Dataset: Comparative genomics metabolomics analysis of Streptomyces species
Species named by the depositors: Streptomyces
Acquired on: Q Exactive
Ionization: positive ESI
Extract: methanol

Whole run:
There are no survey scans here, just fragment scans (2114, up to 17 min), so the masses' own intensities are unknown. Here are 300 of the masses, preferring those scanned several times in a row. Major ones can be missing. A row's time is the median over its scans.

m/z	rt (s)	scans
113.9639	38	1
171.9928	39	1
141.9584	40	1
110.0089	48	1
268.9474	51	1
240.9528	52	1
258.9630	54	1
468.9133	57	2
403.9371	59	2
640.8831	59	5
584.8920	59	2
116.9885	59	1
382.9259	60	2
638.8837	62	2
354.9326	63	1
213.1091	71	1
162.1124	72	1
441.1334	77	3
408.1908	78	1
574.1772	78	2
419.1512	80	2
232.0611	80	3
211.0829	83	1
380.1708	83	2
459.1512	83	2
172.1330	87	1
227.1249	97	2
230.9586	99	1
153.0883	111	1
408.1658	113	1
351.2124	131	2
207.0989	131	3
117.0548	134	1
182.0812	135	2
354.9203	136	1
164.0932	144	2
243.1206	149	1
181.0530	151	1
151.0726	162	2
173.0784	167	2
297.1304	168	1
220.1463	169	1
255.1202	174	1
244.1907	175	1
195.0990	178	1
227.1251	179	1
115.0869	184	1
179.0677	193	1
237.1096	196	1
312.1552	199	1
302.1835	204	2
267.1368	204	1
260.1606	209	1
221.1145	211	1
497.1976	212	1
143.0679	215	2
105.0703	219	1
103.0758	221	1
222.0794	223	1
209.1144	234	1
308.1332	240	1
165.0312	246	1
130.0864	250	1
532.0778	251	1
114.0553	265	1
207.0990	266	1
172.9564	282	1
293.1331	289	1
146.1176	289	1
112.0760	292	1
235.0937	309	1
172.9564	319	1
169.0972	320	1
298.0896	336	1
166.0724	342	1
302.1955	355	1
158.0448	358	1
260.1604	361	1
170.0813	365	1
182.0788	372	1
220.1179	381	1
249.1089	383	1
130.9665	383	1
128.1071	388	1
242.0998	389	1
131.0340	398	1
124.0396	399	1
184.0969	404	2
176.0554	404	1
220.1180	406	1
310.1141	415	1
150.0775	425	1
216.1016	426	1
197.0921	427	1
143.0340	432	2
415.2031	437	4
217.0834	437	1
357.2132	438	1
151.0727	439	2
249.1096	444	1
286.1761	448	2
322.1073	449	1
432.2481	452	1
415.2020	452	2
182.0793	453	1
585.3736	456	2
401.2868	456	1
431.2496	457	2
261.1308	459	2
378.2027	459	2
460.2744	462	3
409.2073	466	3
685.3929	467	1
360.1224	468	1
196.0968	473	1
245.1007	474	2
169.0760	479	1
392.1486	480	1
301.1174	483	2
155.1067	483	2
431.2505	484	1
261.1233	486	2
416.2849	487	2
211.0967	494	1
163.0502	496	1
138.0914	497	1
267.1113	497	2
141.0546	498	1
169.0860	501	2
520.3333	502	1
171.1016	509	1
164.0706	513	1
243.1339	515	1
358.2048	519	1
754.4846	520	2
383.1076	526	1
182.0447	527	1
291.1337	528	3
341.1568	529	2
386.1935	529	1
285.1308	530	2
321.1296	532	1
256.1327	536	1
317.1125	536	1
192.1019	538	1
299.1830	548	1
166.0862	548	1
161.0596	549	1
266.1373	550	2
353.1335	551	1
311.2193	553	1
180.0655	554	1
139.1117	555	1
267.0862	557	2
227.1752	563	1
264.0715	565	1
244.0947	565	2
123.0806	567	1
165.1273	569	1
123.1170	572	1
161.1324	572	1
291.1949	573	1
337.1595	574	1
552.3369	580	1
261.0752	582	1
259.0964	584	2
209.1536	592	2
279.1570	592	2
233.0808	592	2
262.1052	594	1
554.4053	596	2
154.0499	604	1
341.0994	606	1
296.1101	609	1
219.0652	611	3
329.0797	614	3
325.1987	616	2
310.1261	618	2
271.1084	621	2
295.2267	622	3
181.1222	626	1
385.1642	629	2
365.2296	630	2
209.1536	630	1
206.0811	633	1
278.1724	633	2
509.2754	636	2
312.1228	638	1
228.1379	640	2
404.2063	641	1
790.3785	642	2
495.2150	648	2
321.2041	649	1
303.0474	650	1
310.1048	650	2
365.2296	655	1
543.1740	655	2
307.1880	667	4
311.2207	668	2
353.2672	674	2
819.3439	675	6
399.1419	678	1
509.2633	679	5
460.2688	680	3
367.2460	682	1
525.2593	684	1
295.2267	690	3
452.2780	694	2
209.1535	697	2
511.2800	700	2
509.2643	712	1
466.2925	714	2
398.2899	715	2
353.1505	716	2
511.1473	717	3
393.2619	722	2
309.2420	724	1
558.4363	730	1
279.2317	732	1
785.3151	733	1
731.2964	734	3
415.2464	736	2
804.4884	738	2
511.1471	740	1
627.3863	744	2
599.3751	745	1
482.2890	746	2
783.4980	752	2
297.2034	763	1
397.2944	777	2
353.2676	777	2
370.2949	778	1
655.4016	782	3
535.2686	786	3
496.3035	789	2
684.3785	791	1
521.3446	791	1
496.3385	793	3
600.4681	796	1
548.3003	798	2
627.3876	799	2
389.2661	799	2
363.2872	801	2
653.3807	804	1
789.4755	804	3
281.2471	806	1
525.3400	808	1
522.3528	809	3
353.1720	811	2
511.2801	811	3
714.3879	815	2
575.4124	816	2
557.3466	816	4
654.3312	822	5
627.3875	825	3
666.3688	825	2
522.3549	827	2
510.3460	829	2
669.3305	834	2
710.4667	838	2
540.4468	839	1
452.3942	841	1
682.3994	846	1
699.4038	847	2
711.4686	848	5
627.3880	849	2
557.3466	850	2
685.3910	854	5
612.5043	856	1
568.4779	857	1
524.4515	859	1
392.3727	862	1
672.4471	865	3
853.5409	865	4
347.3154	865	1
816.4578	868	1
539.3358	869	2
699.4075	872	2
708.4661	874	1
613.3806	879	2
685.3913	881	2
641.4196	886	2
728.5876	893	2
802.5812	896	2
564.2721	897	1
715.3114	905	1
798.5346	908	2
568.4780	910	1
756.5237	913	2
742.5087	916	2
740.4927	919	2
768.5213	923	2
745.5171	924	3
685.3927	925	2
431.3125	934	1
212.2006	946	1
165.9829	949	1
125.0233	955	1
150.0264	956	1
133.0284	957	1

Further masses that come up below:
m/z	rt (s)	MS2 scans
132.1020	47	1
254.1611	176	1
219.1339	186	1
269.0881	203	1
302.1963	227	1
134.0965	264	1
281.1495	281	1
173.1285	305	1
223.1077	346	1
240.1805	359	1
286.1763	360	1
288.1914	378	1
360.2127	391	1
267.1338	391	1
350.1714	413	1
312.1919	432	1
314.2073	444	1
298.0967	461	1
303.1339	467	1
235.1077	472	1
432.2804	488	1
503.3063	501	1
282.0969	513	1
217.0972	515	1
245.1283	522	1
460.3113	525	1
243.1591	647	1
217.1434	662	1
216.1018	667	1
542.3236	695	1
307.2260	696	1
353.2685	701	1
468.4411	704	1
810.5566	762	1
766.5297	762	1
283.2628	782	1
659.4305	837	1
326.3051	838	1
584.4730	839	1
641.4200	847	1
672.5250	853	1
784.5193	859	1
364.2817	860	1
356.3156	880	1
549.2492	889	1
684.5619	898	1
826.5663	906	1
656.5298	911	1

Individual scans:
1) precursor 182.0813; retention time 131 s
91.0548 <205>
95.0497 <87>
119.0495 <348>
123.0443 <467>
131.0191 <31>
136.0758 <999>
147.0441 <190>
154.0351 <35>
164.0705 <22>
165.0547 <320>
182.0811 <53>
C9H11NO3, seen as [M+H]+. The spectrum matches Tyrosine, Oc1ccc(CC(N)C(=O)O)cc1 (MSI level 2). (Carboxylic acids and derivatives).
Fragment ions: 91.0548 C7H7+ loss of C2H5NO3; 95.0497 C6H7O+ loss of C3H5NO2; 119.0495 C8H7O+ loss of CH5NO2; 123.0443 C7H7O2+ loss of C2H5NO; 136.0758 C8H10NO+ loss of CH2O2; 147.0441 C9H7O2+ loss of H2O + NH3; 165.0547 C9H9O3+ loss of NH3; 182.0811 C9H12NO3+ precursor

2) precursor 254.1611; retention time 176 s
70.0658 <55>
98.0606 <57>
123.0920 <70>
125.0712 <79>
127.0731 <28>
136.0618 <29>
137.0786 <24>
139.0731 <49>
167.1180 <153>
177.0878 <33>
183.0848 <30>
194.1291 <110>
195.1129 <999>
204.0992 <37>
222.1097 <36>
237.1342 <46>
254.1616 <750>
[M+H]+ of C11H19N5O2; a weak lead is Verpacamide A, NC(N)=NCCCC1NC(=O)C2CCCN2C1=O or something close to it. (p = 0.58). Likely class: Carboxylic acids and derivatives.
Fragment ions: 70.0658 C4H8N+; 98.0606 C5H8NO+; 123.0920 C7H11N2+; 125.0712 C6H9N2O+; 167.1180 C9H15N2O+ loss of C2H5N3O; 194.1291 C10H16N3O+ loss of CH4N2O; 195.1129 C10H15N2O2+ loss of CH5N3; 237.1342 C11H17N4O2+ loss of NH3; 254.1616 C11H20N5O2+ precursor

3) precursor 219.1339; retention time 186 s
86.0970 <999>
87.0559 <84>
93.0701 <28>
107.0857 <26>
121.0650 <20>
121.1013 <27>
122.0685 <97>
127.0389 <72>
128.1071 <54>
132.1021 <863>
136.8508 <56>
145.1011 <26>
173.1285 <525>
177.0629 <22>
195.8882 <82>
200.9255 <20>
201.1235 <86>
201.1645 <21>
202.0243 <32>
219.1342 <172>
[M+H]+ of C9H18N2O4; a weak lead is Serylleucine, CC(C)CC(NC(=O)C(N)CO)C(=O)O or something close to it. (p = 0.69). Likely class: Carboxylic acids and derivatives.
Fragment ions: 86.0970 C5H12N+; 87.0559 C3H7N2O+; 127.0389 C6H7O3+; 128.1071 C7H14NO+ loss of C2H5NO3; 132.1021 C6H14NO2+ loss of C3H5NO2; 173.1285 C8H17N2O2+ loss of CH2O2; 201.1235 C9H17N2O3+ loss of H2O; 219.1342 C9H19N2O4+ precursor

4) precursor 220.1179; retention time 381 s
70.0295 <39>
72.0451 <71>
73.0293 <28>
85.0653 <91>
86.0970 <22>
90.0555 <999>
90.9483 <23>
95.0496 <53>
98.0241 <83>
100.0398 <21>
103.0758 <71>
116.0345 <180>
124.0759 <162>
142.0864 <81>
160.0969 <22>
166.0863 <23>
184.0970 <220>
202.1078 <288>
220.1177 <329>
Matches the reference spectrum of pantothenic acid. Formula C9H17NO5, ion [M+H]+, structure CC(C)(CO)C(O)C(=O)NCCC(=O)O. (Organic oxygen compounds > Organooxygen compounds).
Fragment ions: 70.0295 C3H4NO+; 72.0451 C3H6NO+; 73.0293 C3H5O2+; 85.0653 C5H9O+; 86.0970 C5H12N+; 90.0555 C3H8NO2+; 95.0496 C6H7O+; 98.0241 C4H4NO2+; 100.0398 C4H6NO2+; 103.0758 C5H11O2+ (piece *C(O)C(C)(C)CO); 116.0345 C4H6NO3+ (piece *C(=O)NCCC(=O)O); 124.0759 C7H10NO+; 142.0864 C7H12NO2+ loss of C2H6O3; 160.0969 C7H14NO3+ (piece *CNC(=O)C(O)C(C)(C)CO); 166.0863 C9H12NO2+ loss of 3 H2O; 184.0970 C9H14NO3+ loss of 2 H2O; 202.1078 C9H16NO4+ loss of H2O; 220.1177 C9H18NO5+ precursor

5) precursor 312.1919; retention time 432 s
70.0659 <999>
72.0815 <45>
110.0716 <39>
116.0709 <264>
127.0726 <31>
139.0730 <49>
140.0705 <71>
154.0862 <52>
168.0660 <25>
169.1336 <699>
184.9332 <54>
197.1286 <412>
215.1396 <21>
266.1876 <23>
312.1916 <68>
[M+H]+ of C15H25N3O4; a weak lead is Pro-Val-Pro, CC(C)C(NC(=O)C1CCCN1)C(=O)N1CCCC1C(=O)O or something close to it. (p = 0.62). Likely class: Carboxylic acids and derivatives.
Fragment ions: 70.0659 C4H8N+; 72.0815 C4H10N+; 116.0709 C5H10NO2+; 140.0705 C7H10NO2+; 154.0862 C8H12NO2+; 169.1336 C9H17N2O+; 197.1286 C10H17N2O2+; 312.1916 C15H26N3O4+ precursor

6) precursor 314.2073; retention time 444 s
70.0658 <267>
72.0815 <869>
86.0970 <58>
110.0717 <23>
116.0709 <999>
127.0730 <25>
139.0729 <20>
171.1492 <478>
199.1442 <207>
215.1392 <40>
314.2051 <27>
[M+H]+ of C15H27N3O4; a weak lead is Val-Val-Pro, CC(C)C(N)C(=O)NC(C(=O)N1CCCC1C(=O)O)C(C)C or something close to it. (p = 0.61). Likely class: Carboxylic acids and derivatives.
Fragment ions: 70.0658 C4H8N+; 72.0815 C4H10N+; 86.0970 C5H12N+; 116.0709 C5H10NO2+; 171.1492 C9H19N2O+; 199.1442 C10H19N2O2+; 215.1392 C10H19N2O3+ loss of C5H9NO; 314.2051 C15H28N3O4+ precursor

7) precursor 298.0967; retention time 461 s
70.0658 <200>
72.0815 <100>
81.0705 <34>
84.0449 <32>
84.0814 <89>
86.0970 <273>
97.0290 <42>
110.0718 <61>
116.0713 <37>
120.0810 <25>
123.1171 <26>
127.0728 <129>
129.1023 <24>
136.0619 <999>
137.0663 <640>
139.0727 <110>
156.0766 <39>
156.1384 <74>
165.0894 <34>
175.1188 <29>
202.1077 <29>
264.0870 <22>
Likely 5'-methylthioadenosine, CSCC1OC(n2cnc3c(N)ncnc32)C(O)C1O (C11H15N5O3S, [M+H]+). (p = 0.84). Likely class: 5'-deoxyribonucleosides.
Chance of each structure for C11H15N5O3S [M+H]+: 5'-methylthioadenosine, CSCC1OC(n2cnc3c(N)ncnc32)C(O)C1O (0.84); something else (0.16)
Fragment ions: 70.0658 C4H8N+; 72.0815 C4H10N+; 84.0814 C5H10N+; 86.0970 C5H12N+; 97.0290 C5H5O2+; 110.0718 C5H8N3+; 136.0619 C5H6N5+ protonated adenine

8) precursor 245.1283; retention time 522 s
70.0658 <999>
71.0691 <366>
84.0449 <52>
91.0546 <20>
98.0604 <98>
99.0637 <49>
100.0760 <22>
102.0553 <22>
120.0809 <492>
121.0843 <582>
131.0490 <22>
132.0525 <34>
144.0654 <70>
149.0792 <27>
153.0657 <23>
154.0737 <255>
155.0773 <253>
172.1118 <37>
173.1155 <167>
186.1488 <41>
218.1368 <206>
Likely cyclo(L-Phe-D-Pro), O=C1NC(Cc2ccccc2)C(=O)N2CCCC12 or a close isomer (C14H16N2O2, [M+H]+). (p = 0.87). Likely class: Carboxylic acids and derivatives.
Fragment ions: 70.0658 C4H8N+; 84.0449 C4H6NO+; 98.0604 C5H8NO+; 120.0809 C8H10N+; 154.0737 C7H10N2O2+•

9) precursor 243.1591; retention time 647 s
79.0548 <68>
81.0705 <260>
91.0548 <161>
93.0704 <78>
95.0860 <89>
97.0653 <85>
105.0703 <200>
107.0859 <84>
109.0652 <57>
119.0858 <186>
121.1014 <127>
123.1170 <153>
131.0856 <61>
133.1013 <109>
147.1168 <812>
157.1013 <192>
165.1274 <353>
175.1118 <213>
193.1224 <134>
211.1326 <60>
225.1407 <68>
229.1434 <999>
Tentatively the lipid FA 12:2;O2 methyl ester (C13H22O4, [M+H]+). (p = 0.54).
Fragment ions: 79.0548 C6H7+; 81.0705 C6H9+; 91.0548 C7H7+; 93.0704 C7H9+; 95.0860 C7H11+; 97.0653 C6H9O+; 105.0703 C8H9+; 107.0859 C8H11+; 109.0652 C7H9O+; 119.0858 C9H11+; 121.1014 C9H13+; 123.1170 C9H15+; 131.0856 C10H11+; 133.1013 C10H13+; 147.1168 C11H15+; 157.1013 C12H13+; 165.1274 C11H17O+ loss of C2H6O3; 175.1118 C12H15O+; 193.1224 C12H17O2+; 211.1326 C12H19O3+ loss of CH4O; 229.1434 C12H21O4+ loss of CH2

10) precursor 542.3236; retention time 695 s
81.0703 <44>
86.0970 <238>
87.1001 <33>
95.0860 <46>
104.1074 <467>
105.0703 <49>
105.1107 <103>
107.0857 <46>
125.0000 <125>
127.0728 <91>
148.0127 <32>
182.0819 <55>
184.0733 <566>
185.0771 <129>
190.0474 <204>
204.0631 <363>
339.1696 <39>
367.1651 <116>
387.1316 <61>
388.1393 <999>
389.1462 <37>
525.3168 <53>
Lipid: LPC 20:5 (C28H48NO7P, [M+H]+).
Fragment ions: 81.0703 C6H9+; 86.0970 C5H12N+; 95.0860 C7H11+; 104.1074 C5H14NO+; 105.0703 C8H9+; 107.0857 C8H11+; 125.0000 C2H6O4P+; 182.0819 C9H12NO3+; 184.0733 C5H15NO4P+; 190.0474 C3H13NO6P+; 204.0631 C4H15NO6P+

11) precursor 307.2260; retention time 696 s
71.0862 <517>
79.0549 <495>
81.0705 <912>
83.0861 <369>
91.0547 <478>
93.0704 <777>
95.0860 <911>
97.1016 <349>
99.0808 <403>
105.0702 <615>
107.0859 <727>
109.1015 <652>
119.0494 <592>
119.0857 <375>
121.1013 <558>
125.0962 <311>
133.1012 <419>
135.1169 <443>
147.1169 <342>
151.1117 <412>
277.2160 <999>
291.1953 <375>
Tentatively the lipid MG 16:3 (C19H32O4, [M+H-H2O]+). (p = 0.56).
Fragment ions: 71.0862 C5H11+; 79.0549 C6H7+; 81.0705 C6H9+; 83.0861 C6H11+; 91.0547 C7H7+; 93.0704 C7H9+; 95.0860 C7H11+; 97.1016 C7H13+; 99.0808 C6H11O+; 105.0702 C8H9+; 107.0859 C8H11+; 109.1015 C8H13+; 119.0494 C8H7O+; 119.0857 C9H11+; 121.1013 C9H13+; 125.0962 C8H13O+; 133.1012 C10H13+; 135.1169 C10H15+; 147.1169 C11H15+; 151.1117 C10H15O+; 277.2160 C18H29O2+ loss of CH2O; 291.1953 C18H27O3+ loss of CH4

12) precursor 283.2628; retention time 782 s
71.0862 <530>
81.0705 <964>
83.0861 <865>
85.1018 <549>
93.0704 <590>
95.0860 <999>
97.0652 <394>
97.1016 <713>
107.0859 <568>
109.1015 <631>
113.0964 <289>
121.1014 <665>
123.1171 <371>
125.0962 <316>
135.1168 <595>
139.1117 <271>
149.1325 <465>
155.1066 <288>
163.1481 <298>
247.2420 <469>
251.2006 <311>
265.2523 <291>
Tentative: FA 18:1 (C18H34O2, [M+H]+). (fatty acid).
Fragment ions: 71.0862 C5H11+; 81.0705 C6H9+; 83.0861 C6H11+; 85.1018 C6H13+; 93.0704 C7H9+; 95.0860 C7H11+; 97.0652 C6H9O+; 97.1016 C7H13+; 107.0859 C8H11+; 109.1015 C8H13+; 113.0964 C7H13O+; 121.1014 C9H13+; 123.1171 C9H15+; 125.0962 C8H13O+; 135.1168 C10H15+; 139.1117 C9H15O+; 149.1325 C11H17+; 247.2420 C18H31+ loss of 2 H2O; 265.2523 C18H33O+ loss of H2O

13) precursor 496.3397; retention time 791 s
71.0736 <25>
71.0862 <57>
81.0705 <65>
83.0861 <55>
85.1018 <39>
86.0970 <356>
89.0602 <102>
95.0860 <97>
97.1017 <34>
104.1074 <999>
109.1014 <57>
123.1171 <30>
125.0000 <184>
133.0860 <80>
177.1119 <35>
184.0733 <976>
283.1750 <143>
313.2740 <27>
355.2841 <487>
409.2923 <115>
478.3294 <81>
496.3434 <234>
Lipid: LPC 16:0 (C24H50NO7P, [M+H]+). The spectrum gives chain length, not branching or attachment site.
Fragment ions: 71.0862 C5H11+; 81.0705 C6H9+; 83.0861 C6H11+; 86.0970 C5H12N+; 95.0860 C7H11+; 104.1074 C5H14NO+; 109.1014 C8H13+; 125.0000 C2H6O4P+; 184.0733 C5H15NO4P+; 355.2841 C21H39O4+; 478.3294 C24H49NO6P+ loss of H2O; 496.3434 C24H51NO7P+ precursor

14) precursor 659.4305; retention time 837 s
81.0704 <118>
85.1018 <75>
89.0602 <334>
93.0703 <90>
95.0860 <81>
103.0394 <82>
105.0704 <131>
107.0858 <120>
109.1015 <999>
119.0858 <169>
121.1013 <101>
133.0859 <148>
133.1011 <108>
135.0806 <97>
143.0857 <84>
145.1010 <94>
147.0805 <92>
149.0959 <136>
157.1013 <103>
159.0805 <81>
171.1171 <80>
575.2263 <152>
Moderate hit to Fucoxanthin, CC(=O)OC1CC(C)(C)C(=C=CC(C)=CC=CC(C)=CC=CC=C(C)C=CC=C(C)C(=O)CC23OC2(C)CC(O)CC3(C)C)C(C)(O)C1; C42H58O6 as [M+H]+. The formula is firmer than the structure. Belongs to Lipids and lipid-like molecules / Prenol lipids.
Fragment ions: 81.0704 C6H9+; 93.0703 C7H9+; 95.0860 C7H11+; 105.0704 C8H9+; 107.0858 C8H11+; 109.1015 C8H13+; 119.0858 C9H11+; 121.1013 C9H13+; 133.1011 C10H13+; 135.0806 C9H11O+; 143.0857 C11H11+; 145.1010 C11H13+; 147.0805 C10H11O+; 149.0959 C10H13O+; 157.1013 C12H13+; 159.0805 C11H11O+; 171.1171 C13H15+

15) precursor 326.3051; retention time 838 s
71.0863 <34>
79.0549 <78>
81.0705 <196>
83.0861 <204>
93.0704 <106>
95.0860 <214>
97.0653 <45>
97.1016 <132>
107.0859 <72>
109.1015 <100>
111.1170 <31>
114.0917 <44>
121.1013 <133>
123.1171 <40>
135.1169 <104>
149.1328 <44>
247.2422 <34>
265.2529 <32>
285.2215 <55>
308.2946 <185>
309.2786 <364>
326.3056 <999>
Tentatively the lipid NAE 18:1 (C20H39NO2, [M+H]+). (p = 0.52).
Fragment ions: 71.0863 C5H11+; 79.0549 C6H7+; 81.0705 C6H9+; 83.0861 C6H11+; 93.0704 C7H9+; 95.0860 C7H11+; 97.0653 C6H9O+; 97.1016 C7H13+; 107.0859 C8H11+; 109.1015 C8H13+; 111.1170 C8H15+; 114.0917 C6H12NO+; 121.1013 C9H13+; 123.1171 C9H15+; 135.1169 C10H15+; 149.1328 C11H17+; 247.2422 C18H31+; 265.2529 C18H33O+ loss of C2H7NO; 308.2946 C20H38NO+ loss of H2O; 309.2786 C20H37O2+ loss of NH3; 326.3056 C20H40NO2+ precursor

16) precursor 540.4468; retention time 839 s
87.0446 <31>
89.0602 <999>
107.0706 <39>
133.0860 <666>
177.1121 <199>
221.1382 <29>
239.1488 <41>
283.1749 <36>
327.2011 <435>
[M+NH4]+ of C28H58O8; a weak lead is CCCCCCCCCCCCCCOCCOCCOCCOCCOCCOCCOCCO or something close to it. (p = 0.61). Likely class: Organooxygen compounds.
Fragment ions: 239.1488 C10H23O6+; 327.2011 C14H31O8+

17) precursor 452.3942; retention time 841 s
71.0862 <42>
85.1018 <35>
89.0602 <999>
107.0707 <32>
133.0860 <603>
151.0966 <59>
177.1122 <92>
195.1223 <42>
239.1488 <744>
Likely CCCCCCCCCCCCCCOCCOCCOCCOCCOCCO or a close isomer (C24H50O6, [M+NH4]+). (p = 0.75). Likely class: Organooxygen compounds.
Fragment ions: 71.0862 C5H11+; 151.0966 C6H15O4+; 195.1223 C8H19O5+; 239.1488 C10H23O6+

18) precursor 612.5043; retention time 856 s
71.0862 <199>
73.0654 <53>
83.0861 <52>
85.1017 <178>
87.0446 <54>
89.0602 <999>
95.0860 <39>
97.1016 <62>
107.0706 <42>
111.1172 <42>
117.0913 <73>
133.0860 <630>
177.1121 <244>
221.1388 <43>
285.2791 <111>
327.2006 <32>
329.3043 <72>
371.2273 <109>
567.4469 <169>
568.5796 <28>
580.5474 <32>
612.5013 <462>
[M+NH4]+ of C32H66O9; a weak lead is CCCCCCCCCCCCCCCCOCCOCCOCCOCCOCCOCCOCCOCCO or something close to it. (p = 0.52). Likely class: Organooxygen compounds.
Chance of each structure for C32H66O9 [M+NH4]+: CCCCCCCCCCCCCCCCOCCOCCOCCOCCOCCOCCOCCOCCO (0.39); something else (0.61)
Fragment ions: 71.0862 C5H11+; 73.0654 C4H9O+; 83.0861 C6H11+; 85.1017 C6H13+; 87.0446 C4H7O2+; 97.1016 C7H13+; 107.0706 C4H11O3+; 111.1172 C8H15+; 117.0913 C6H13O2+; 285.2791 C18H37O2+; 371.2273 C16H35O9+; 567.4469 C30H63O9+ loss of C2H7N; 612.5013 C32H70NO9+ precursor

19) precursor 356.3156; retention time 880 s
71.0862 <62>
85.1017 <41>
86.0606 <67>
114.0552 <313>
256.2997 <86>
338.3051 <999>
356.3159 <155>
[M+H]+ of C21H41NO3; a weak lead is 4-[hexadecyl(methyl)amino]-4-oxobutanoic acid, CCCCCCCCCCCCCCCCN(C)C(=O)CCC(=O)O or something close to it. (p = 0.68). Likely class: Fatty Acyls.
Fragment ions: 71.0862 C5H11+; 85.1017 C6H13+; 86.0606 C4H8NO+; 114.0552 C5H8NO2+; 256.2997 C17H38N+; 338.3051 C21H40NO2+ loss of H2O; 356.3159 C21H42NO3+ precursor

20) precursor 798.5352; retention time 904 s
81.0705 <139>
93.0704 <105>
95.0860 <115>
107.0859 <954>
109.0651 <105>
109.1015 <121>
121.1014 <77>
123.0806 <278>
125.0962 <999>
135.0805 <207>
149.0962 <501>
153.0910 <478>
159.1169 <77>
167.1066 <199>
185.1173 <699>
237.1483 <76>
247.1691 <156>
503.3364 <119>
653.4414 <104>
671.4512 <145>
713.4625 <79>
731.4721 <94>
[M+NH4]+ of C43H72O12; a weak lead is COC(=O)C(C)C1OC(CC2CC(OC)C(C)C3(O2)OC(C)(C2CCC(C)(C4OC(C5OC(O)(COC(C)=O)C(C)CC5C)CC4C)O2)CC3C)CCC1C or something close to it. (p = 0.52).
Chance of each structure for C43H72O12 [M+NH4]+: COC(=O)C(C)C1OC(CC2CC(OC)C(C)C3(O2)OC(C)(C2CCC(C)(C4OC(C5OC(O)(COC(C)=O)C(C)CC5C)CC4C)O2)CC3C)CCC1C (0.27); COC1CC(CC2CCC(C)C(C(C)C(=O)O)O2)OC2(OC(C)(C3CCC(C)(C4OC(C5OC(COC(C)=O)(OC)C(C)CC5C)CC4C)O3)CC2C)C1C (in silico) (0.03); something else (0.70)
Fragment ions: 81.0705 C6H9+; 93.0704 C7H9+; 95.0860 C7H11+; 107.0859 C8H11+; 109.0651 C7H9O+; 109.1015 C8H13+; 121.1014 C9H13+; 123.0806 C8H11O+; 125.0962 C8H13O+; 135.0805 C9H11O+; 149.0962 C10H13O+; 153.0910 C9H13O2+; 159.1169 C12H15+; 167.1066 C10H15O2+; 185.1173 C10H17O3+; 237.1483 C14H21O3+; 247.1691 C16H23O2+; 503.3364 C30H47O6+; 653.4414 C40H61O7+; 671.4512 C40H63O8+; 713.4625 C42H65O9+; 731.4721 C42H67O10+

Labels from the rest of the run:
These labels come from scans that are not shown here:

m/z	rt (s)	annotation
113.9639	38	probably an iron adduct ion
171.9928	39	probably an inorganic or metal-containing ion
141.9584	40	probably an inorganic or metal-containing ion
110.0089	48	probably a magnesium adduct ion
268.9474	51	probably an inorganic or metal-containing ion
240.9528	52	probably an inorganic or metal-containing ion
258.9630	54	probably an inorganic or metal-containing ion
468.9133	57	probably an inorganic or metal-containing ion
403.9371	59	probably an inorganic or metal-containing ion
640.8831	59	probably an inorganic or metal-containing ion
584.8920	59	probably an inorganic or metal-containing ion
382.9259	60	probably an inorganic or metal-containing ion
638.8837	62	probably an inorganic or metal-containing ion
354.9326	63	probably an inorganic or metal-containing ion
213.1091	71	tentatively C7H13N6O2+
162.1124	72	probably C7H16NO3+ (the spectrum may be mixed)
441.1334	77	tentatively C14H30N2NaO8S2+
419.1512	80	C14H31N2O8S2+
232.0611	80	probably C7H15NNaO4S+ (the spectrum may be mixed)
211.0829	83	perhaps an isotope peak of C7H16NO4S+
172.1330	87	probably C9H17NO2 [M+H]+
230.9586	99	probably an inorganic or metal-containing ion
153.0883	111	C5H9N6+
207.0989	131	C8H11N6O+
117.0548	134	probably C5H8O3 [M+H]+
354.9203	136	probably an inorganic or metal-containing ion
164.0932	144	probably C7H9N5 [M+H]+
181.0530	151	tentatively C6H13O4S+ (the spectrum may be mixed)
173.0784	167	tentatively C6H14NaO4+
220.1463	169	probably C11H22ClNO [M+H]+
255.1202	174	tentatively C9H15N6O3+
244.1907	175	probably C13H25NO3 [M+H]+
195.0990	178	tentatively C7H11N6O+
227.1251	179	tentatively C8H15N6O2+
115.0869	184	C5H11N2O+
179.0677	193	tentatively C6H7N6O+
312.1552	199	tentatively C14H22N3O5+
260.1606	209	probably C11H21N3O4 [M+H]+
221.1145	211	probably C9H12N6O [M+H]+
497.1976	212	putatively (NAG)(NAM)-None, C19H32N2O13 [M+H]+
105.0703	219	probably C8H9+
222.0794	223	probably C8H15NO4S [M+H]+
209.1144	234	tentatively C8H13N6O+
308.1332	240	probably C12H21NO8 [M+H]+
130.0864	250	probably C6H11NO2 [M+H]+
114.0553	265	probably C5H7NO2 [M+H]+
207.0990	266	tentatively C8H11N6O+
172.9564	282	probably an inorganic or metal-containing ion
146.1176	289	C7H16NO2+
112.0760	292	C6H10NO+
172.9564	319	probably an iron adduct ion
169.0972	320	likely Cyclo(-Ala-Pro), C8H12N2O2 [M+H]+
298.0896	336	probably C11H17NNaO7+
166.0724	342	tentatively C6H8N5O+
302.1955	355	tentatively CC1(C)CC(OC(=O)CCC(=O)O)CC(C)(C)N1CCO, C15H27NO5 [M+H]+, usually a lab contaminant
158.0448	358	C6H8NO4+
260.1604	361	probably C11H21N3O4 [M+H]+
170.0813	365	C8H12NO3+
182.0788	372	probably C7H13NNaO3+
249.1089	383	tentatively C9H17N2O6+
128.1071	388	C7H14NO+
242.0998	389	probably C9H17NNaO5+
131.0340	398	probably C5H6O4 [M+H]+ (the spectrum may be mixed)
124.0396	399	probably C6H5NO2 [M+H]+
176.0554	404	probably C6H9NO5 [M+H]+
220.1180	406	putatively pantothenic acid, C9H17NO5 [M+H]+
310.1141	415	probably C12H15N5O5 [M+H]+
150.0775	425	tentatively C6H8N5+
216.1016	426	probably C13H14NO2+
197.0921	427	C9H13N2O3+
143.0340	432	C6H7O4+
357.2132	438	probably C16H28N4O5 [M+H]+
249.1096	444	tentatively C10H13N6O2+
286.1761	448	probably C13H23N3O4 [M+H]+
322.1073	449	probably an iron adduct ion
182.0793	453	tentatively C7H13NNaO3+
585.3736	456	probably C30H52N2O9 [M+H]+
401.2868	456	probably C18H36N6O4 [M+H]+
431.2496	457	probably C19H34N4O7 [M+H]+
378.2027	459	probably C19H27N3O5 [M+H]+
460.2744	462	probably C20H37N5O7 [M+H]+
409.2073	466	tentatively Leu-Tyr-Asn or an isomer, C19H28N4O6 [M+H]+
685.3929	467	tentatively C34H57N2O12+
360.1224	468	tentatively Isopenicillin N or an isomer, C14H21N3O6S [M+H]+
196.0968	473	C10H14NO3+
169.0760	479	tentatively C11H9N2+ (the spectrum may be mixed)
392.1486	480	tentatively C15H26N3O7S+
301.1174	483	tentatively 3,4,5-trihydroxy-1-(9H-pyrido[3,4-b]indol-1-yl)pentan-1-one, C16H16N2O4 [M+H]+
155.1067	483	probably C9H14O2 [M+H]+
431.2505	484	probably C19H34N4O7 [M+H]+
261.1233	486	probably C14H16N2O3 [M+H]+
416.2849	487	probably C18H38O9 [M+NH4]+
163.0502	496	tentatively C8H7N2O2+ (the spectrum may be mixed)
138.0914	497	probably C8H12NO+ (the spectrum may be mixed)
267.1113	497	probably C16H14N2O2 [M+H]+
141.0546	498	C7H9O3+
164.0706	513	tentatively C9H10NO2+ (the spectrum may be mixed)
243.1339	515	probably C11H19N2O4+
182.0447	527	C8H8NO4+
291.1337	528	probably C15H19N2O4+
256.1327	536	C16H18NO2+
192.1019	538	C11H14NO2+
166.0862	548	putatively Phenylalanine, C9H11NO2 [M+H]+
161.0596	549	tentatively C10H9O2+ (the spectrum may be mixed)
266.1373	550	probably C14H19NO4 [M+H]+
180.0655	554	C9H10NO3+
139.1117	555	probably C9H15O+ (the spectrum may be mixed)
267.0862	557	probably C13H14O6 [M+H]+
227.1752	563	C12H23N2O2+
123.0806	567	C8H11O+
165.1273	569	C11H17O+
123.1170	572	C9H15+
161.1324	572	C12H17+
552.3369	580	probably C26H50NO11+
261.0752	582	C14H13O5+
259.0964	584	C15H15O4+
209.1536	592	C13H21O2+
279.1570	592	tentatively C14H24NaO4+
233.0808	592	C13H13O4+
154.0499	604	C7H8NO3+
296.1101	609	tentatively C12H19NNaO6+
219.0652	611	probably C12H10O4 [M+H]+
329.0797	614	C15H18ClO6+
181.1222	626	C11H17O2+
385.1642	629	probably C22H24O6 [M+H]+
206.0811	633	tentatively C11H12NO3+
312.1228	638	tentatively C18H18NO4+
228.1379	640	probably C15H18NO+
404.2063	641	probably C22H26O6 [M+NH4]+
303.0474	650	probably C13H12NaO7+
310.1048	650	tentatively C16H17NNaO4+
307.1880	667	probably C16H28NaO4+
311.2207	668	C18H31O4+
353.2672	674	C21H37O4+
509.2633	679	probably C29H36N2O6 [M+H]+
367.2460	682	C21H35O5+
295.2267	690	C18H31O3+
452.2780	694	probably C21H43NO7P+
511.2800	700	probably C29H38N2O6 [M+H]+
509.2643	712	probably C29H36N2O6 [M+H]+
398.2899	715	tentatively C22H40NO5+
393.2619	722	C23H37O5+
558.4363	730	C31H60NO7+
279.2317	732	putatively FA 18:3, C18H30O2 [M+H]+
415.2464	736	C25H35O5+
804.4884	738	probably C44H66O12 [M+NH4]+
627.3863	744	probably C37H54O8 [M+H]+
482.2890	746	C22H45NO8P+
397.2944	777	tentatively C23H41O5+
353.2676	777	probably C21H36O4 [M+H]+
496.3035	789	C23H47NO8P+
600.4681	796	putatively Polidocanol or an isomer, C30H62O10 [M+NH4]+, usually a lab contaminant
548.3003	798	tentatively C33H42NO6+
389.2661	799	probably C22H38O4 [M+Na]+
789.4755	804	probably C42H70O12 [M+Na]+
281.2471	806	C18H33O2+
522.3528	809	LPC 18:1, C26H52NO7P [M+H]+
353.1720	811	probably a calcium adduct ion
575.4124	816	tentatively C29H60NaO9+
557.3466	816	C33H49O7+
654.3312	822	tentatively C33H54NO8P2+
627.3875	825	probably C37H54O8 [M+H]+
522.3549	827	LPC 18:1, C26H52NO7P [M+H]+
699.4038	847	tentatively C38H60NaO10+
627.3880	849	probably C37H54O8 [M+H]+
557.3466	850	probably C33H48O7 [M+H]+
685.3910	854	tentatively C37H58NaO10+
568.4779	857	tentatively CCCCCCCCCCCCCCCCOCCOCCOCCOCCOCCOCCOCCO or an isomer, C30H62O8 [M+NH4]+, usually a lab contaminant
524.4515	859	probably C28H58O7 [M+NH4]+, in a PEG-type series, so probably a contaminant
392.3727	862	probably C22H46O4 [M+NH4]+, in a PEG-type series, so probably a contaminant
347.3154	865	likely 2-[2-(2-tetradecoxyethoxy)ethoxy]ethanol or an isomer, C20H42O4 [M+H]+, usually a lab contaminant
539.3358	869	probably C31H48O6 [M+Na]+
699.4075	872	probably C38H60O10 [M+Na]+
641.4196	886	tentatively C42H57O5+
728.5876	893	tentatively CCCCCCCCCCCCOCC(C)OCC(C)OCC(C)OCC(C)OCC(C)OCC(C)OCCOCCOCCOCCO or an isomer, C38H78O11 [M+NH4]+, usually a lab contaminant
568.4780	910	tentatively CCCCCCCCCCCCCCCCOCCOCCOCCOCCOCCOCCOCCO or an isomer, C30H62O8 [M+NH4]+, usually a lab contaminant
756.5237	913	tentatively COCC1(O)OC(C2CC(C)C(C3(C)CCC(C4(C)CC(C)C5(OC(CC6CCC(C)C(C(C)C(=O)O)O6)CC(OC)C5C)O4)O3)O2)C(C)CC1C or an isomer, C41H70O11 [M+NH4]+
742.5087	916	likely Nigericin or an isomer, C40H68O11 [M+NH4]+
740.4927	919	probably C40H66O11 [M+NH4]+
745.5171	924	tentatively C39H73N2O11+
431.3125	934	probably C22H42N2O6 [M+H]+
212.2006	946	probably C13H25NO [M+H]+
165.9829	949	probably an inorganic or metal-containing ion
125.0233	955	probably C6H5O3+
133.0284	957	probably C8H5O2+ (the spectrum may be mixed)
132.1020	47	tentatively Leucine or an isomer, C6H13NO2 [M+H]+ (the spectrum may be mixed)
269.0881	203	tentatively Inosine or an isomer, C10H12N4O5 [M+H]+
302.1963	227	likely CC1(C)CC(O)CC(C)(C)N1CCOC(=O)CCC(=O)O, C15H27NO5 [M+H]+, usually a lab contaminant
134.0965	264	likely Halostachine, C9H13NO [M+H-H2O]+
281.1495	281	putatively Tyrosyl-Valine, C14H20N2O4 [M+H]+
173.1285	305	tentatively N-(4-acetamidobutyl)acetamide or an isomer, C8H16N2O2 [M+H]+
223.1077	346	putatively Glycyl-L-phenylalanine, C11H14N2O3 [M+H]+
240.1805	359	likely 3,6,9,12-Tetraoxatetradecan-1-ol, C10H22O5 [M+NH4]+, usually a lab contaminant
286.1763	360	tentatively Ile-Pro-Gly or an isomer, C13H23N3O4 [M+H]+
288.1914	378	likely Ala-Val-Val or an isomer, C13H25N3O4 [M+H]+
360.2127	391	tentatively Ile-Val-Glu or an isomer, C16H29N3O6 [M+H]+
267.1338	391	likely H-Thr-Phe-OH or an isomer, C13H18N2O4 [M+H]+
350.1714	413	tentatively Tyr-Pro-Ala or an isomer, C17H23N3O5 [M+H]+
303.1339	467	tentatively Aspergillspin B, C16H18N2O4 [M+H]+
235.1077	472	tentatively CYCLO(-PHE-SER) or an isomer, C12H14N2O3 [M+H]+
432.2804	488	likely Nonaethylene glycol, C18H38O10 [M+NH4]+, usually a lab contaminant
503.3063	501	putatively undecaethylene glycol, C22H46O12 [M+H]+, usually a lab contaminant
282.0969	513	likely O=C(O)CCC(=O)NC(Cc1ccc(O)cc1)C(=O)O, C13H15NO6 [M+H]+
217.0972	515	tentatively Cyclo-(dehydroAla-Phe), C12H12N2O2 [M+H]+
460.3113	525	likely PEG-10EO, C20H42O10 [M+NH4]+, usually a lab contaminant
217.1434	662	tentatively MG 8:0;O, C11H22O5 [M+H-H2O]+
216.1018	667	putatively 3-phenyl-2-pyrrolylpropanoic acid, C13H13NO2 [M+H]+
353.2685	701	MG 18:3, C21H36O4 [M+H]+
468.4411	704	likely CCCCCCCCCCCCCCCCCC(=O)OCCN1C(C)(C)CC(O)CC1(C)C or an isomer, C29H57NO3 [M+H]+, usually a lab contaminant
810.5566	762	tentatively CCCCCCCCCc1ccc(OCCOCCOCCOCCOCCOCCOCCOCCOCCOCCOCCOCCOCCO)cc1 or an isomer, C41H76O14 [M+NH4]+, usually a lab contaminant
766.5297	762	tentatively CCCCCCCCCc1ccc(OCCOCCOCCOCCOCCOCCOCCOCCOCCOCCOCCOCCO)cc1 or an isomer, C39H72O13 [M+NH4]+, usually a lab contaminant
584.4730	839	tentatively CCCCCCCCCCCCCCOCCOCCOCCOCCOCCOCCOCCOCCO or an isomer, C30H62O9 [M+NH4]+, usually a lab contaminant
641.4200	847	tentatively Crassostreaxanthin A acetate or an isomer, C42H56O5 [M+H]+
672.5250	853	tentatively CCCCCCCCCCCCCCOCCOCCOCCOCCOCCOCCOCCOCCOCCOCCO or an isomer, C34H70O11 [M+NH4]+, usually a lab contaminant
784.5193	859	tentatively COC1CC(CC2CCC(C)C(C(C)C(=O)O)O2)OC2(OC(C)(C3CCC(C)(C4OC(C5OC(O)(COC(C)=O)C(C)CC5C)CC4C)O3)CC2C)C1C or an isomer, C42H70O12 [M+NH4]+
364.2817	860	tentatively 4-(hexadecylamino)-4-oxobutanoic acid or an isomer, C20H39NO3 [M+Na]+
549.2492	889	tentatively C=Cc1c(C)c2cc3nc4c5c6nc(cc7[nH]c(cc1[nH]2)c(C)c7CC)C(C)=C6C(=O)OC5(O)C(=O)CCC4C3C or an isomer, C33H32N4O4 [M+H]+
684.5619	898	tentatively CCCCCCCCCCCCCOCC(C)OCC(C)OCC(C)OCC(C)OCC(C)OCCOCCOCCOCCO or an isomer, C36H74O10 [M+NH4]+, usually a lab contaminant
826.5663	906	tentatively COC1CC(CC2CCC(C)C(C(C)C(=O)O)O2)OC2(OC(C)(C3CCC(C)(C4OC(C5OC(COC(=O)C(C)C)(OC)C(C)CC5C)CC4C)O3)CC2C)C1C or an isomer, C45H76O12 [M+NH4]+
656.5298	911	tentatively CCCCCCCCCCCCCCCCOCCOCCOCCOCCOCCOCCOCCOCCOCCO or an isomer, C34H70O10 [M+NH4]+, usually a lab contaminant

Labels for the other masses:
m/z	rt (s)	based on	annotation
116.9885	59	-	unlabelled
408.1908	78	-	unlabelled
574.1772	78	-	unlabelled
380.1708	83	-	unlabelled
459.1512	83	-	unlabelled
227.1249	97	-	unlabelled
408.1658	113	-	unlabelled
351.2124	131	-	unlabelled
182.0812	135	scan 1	putatively Tyrosine, C9H11NO3 [M+H]+
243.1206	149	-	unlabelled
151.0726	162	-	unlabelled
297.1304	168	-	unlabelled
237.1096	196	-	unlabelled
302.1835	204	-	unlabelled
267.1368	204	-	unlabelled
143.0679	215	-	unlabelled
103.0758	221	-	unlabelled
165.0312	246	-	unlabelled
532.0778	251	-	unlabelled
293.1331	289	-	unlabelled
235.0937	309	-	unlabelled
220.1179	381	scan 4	putatively pantothenic acid, C9H17NO5 [M+H]+
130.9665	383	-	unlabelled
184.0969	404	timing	probably [M+H-2H2O]+ of the molecule that gives 220.1180 (putatively pantothenic acid)
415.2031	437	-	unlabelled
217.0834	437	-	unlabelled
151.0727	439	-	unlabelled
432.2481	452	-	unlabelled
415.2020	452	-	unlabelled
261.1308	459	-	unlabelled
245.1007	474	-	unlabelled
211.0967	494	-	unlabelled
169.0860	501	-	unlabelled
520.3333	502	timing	probably [M+NH4]+ of the molecule that gives 503.3063 (putatively undecaethylene glycol), usually a lab contaminant
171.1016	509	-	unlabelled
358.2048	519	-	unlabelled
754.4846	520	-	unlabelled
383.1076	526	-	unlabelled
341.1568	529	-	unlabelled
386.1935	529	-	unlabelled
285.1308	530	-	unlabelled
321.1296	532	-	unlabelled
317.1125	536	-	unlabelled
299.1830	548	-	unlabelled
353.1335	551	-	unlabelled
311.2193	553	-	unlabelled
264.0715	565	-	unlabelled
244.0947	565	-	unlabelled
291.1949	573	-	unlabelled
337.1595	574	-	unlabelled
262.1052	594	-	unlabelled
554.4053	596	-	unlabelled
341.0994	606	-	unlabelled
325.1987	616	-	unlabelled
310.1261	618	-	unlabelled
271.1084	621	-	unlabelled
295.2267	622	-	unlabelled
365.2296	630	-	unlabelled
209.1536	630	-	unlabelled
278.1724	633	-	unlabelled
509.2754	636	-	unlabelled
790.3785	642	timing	probably [2M+NH4]+ of the molecule that gives 404.2063 (C22H26O6)
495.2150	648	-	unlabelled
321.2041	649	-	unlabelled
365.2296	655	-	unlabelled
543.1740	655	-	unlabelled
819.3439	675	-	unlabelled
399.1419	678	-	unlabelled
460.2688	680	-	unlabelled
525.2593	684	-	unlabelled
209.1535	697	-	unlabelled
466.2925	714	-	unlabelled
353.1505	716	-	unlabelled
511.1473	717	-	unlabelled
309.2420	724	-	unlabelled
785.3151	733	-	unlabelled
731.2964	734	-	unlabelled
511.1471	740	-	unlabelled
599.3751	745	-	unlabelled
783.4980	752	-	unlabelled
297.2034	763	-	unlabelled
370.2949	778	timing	probably [M+NH4]+ of the molecule that gives 353.2676 (C21H36O4)
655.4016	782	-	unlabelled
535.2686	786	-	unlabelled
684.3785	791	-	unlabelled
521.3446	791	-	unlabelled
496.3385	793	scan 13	LPC 16:0, C24H50NO7P [M+H]+
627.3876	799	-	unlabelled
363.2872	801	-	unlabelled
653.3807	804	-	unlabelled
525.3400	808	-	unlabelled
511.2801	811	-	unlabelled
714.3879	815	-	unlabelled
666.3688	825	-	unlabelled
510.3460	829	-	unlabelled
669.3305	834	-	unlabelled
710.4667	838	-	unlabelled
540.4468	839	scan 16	tentatively CCCCCCCCCCCCCCOCCOCCOCCOCCOCCOCCOCCO or an isomer, C28H58O8 [M+NH4]+, usually a lab contaminant
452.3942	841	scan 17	likely CCCCCCCCCCCCCCOCCOCCOCCOCCOCCO or an isomer, C24H50O6 [M+NH4]+, usually a lab contaminant
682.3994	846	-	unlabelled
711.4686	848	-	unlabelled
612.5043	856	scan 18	tentatively CCCCCCCCCCCCCCCCOCCOCCOCCOCCOCCOCCOCCOCCO or an isomer, C32H66O9 [M+NH4]+, usually a lab contaminant
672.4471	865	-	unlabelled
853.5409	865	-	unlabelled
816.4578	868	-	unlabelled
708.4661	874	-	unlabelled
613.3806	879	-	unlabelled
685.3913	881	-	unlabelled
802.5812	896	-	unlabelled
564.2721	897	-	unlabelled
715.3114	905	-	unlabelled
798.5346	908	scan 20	tentatively COC(=O)C(C)C1OC(CC2CC(OC)C(C)C3(O2)OC(C)(C2CCC(C)(C4OC(C5OC(O)(COC(C)=O)C(C)CC5C)CC4C)O2)CC3C)CCC1C or an isomer, C43H72O12 [M+NH4]+
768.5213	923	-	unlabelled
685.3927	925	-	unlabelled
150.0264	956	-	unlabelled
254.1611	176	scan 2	tentatively Verpacamide A or an isomer, C11H19N5O2 [M+H]+
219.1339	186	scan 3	tentatively Serylleucine or an isomer, C9H18N2O4 [M+H]+
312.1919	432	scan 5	tentatively Pro-Val-Pro or an isomer, C15H25N3O4 [M+H]+
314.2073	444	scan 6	tentatively Val-Val-Pro or an isomer, C15H27N3O4 [M+H]+
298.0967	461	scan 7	likely 5'-methylthioadenosine, C11H15N5O3S [M+H]+
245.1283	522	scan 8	likely cyclo(L-Phe-D-Pro) or an isomer, C14H16N2O2 [M+H]+
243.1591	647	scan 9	tentatively FA 12:2;O2 methyl ester, C13H22O4 [M+H]+
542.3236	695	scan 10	LPC 20:5, C28H48NO7P [M+H]+
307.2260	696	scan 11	tentatively MG 16:3, C19H32O4 [M+H-H2O]+
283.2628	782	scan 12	tentatively FA 18:1 or an isomer, C18H34O2 [M+H]+
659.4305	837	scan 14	tentatively Fucoxanthin or an isomer, C42H58O6 [M+H]+
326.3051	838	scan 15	tentatively NAE 18:1, C20H39NO2 [M+H]+
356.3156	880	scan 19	tentatively 4-[hexadecyl(methyl)amino]-4-oxobutanoic acid or an isomer, C21H41NO3 [M+H]+

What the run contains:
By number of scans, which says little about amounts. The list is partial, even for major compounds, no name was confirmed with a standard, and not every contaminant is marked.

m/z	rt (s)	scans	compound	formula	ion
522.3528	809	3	LPC 18:1	C26H52NO7P	[M+H]+
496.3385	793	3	LPC 16:0	C24H50NO7P	[M+H]+
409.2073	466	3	tentatively Leu-Tyr-Asn or an isomer	C19H28N4O6	[M+H]+
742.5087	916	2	likely Nigericin or an isomer	C40H68O11	[M+NH4]+
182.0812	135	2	putatively Tyrosine	C9H11NO3	[M+H]+
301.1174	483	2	tentatively 3,4,5-trihydroxy-1-(9H-pyrido[3,4-b]indol-1-yl)pentan-1-one	C16H16N2O4	[M+H]+
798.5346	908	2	tentatively COC(=O)C(C)C1OC(CC2CC(OC)C(C)C3(O2)OC(C)(C2CCC(C)(C4OC(C5OC(O)(COC(C)=O)C(C)CC5C)CC4C)O2)CC3C)CCC1C or an isomer	C43H72O12	[M+NH4]+
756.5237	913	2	tentatively COCC1(O)OC(C2CC(C)C(C3(C)CCC(C4(C)CC(C)C5(OC(CC6CCC(C)C(C(C)C(=O)O)O6)CC(OC)C5C)O4)O3)O2)C(C)CC1C or an isomer	C41H70O11	[M+NH4]+
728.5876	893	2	tentatively CCCCCCCCCCCCOCC(C)OCC(C)OCC(C)OCC(C)OCC(C)OCC(C)OCCOCCOCCOCCO or an isomer, usually a lab contaminant	C38H78O11	[M+NH4]+
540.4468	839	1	tentatively CCCCCCCCCCCCCCOCCOCCOCCOCCOCCOCCOCCO or an isomer, usually a lab contaminant	C28H58O8	[M+NH4]+
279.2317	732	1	putatively FA 18:3	C18H30O2	[M+H]+
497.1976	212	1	putatively (NAG)(NAM)-None	C19H32N2O13	[M+H]+
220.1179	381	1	putatively pantothenic acid	C9H17NO5	[M+H]+
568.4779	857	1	tentatively CCCCCCCCCCCCCCCCOCCOCCOCCOCCOCCOCCOCCO or an isomer, usually a lab contaminant	C30H62O8	[M+NH4]+
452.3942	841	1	likely CCCCCCCCCCCCCCOCCOCCOCCOCCOCCO or an isomer, usually a lab contaminant	C24H50O6	[M+NH4]+
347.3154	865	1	likely 2-[2-(2-tetradecoxyethoxy)ethoxy]ethanol or an isomer, usually a lab contaminant	C20H42O4	[M+H]+
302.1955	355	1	tentatively CC1(C)CC(OC(=O)CCC(=O)O)CC(C)(C)N1CCO, usually a lab contaminant	C15H27NO5	[M+H]+
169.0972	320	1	likely Cyclo(-Ala-Pro)	C8H12N2O2	[M+H]+
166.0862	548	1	putatively Phenylalanine	C9H11NO2	[M+H]+
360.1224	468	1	tentatively Isopenicillin N or an isomer	C14H21N3O6S	[M+H]+
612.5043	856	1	tentatively CCCCCCCCCCCCCCCCOCCOCCOCCOCCOCCOCCOCCOCCO or an isomer, usually a lab contaminant	C32H66O9	[M+NH4]+
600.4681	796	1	putatively Polidocanol or an isomer, usually a lab contaminant	C30H62O10	[M+NH4]+
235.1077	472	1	tentatively CYCLO(-PHE-SER) or an isomer	C12H14N2O3	[M+H]+
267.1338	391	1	likely H-Thr-Phe-OH or an isomer	C13H18N2O4	[M+H]+
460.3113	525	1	likely PEG-10EO, usually a lab contaminant	C20H42O10	[M+NH4]+
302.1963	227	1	likely CC1(C)CC(O)CC(C)(C)N1CCOC(=O)CCC(=O)O, usually a lab contaminant	C15H27NO5	[M+H]+
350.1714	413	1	tentatively Tyr-Pro-Ala or an isomer	C17H23N3O5	[M+H]+
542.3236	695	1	LPC 20:5	C28H48NO7P	[M+H]+
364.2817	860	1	tentatively 4-(hexadecylamino)-4-oxobutanoic acid or an isomer	C20H39NO3	[M+Na]+
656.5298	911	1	tentatively CCCCCCCCCCCCCCCCOCCOCCOCCOCCOCCOCCOCCOCCOCCO or an isomer, usually a lab contaminant	C34H70O10	[M+NH4]+
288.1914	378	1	likely Ala-Val-Val or an isomer	C13H25N3O4	[M+H]+
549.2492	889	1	tentatively C=Cc1c(C)c2cc3nc4c5c6nc(cc7[nH]c(cc1[nH]2)c(C)c7CC)C(C)=C6C(=O)OC5(O)C(=O)CCC4C3C or an isomer	C33H32N4O4	[M+H]+
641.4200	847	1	tentatively Crassostreaxanthin A acetate or an isomer	C42H56O5	[M+H]+
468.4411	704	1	likely CCCCCCCCCCCCCCCCCC(=O)OCCN1C(C)(C)CC(O)CC1(C)C or an isomer, usually a lab contaminant	C29H57NO3	[M+H]+
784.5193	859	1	tentatively COC1CC(CC2CCC(C)C(C(C)C(=O)O)O2)OC2(OC(C)(C3CCC(C)(C4OC(C5OC(O)(COC(C)=O)C(C)CC5C)CC4C)O3)CC2C)C1C or an isomer	C42H70O12	[M+NH4]+
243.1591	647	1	tentatively FA 12:2;O2 methyl ester	C13H22O4	[M+H]+
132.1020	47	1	tentatively Leucine or an isomer (the spectrum may be mixed)	C6H13NO2	[M+H]+
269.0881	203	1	tentatively Inosine or an isomer	C10H12N4O5	[M+H]+
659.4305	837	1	tentatively Fucoxanthin or an isomer	C42H58O6	[M+H]+
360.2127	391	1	tentatively Ile-Val-Glu or an isomer	C16H29N3O6	[M+H]+
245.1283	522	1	likely cyclo(L-Phe-D-Pro) or an isomer	C14H16N2O2	[M+H]+
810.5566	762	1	tentatively CCCCCCCCCc1ccc(OCCOCCOCCOCCOCCOCCOCCOCCOCCOCCOCCOCCOCCO)cc1 or an isomer, usually a lab contaminant	C41H76O14	[M+NH4]+
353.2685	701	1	MG 18:3	C21H36O4	[M+H]+
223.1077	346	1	putatively Glycyl-L-phenylalanine	C11H14N2O3	[M+H]+
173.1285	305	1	tentatively N-(4-acetamidobutyl)acetamide or an isomer	C8H16N2O2	[M+H]+
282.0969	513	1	likely O=C(O)CCC(=O)NC(Cc1ccc(O)cc1)C(=O)O	C13H15NO6	[M+H]+
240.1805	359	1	likely 3,6,9,12-Tetraoxatetradecan-1-ol, usually a lab contaminant	C10H22O5	[M+NH4]+
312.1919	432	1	tentatively Pro-Val-Pro or an isomer	C15H25N3O4	[M+H]+
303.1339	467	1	tentatively Aspergillspin B	C16H18N2O4	[M+H]+
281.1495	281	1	putatively Tyrosyl-Valine	C14H20N2O4	[M+H]+
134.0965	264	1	likely Halostachine	C9H13NO	[M+H-H2O]+
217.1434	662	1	tentatively MG 8:0;O	C11H22O5	[M+H-H2O]+
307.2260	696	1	tentatively MG 16:3	C19H32O4	[M+H-H2O]+
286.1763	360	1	tentatively Ile-Pro-Gly or an isomer	C13H23N3O4	[M+H]+
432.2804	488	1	likely Nonaethylene glycol, usually a lab contaminant	C18H38O10	[M+NH4]+
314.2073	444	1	tentatively Val-Val-Pro or an isomer	C15H27N3O4	[M+H]+
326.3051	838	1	tentatively NAE 18:1	C20H39NO2	[M+H]+
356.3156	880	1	tentatively 4-[hexadecyl(methyl)amino]-4-oxobutanoic acid or an isomer	C21H41NO3	[M+H]+
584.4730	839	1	tentatively CCCCCCCCCCCCCCOCCOCCOCCOCCOCCOCCOCCOCCO or an isomer, usually a lab contaminant	C30H62O9	[M+NH4]+
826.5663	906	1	tentatively COC1CC(CC2CCC(C)C(C(C)C(=O)O)O2)OC2(OC(C)(C3CCC(C)(C4OC(C5OC(COC(=O)C(C)C)(OC)C(C)CC5C)CC4C)O3)CC2C)C1C or an isomer	C45H76O12	[M+NH4]+
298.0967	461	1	likely 5'-methylthioadenosine	C11H15N5O3S	[M+H]+
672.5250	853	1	tentatively CCCCCCCCCCCCCCOCCOCCOCCOCCOCCOCCOCCOCCOCCOCCO or an isomer, usually a lab contaminant	C34H70O11	[M+NH4]+
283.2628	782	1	tentatively FA 18:1 or an isomer	C18H34O2	[M+H]+
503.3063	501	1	putatively undecaethylene glycol, usually a lab contaminant	C22H46O12	[M+H]+
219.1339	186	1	tentatively Serylleucine or an isomer	C9H18N2O4	[M+H]+
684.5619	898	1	tentatively CCCCCCCCCCCCCOCC(C)OCC(C)OCC(C)OCC(C)OCC(C)OCCOCCOCCOCCO or an isomer, usually a lab contaminant	C36H74O10	[M+NH4]+
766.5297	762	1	tentatively CCCCCCCCCc1ccc(OCCOCCOCCOCCOCCOCCOCCOCCOCCOCCOCCOCCO)cc1 or an isomer, usually a lab contaminant	C39H72O13	[M+NH4]+
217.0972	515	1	tentatively Cyclo-(dehydroAla-Phe)	C12H12N2O2	[M+H]+
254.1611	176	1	tentatively Verpacamide A or an isomer	C11H19N5O2	[M+H]+
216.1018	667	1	putatively 3-phenyl-2-pyrrolylpropanoic acid	C13H13NO2	[M+H]+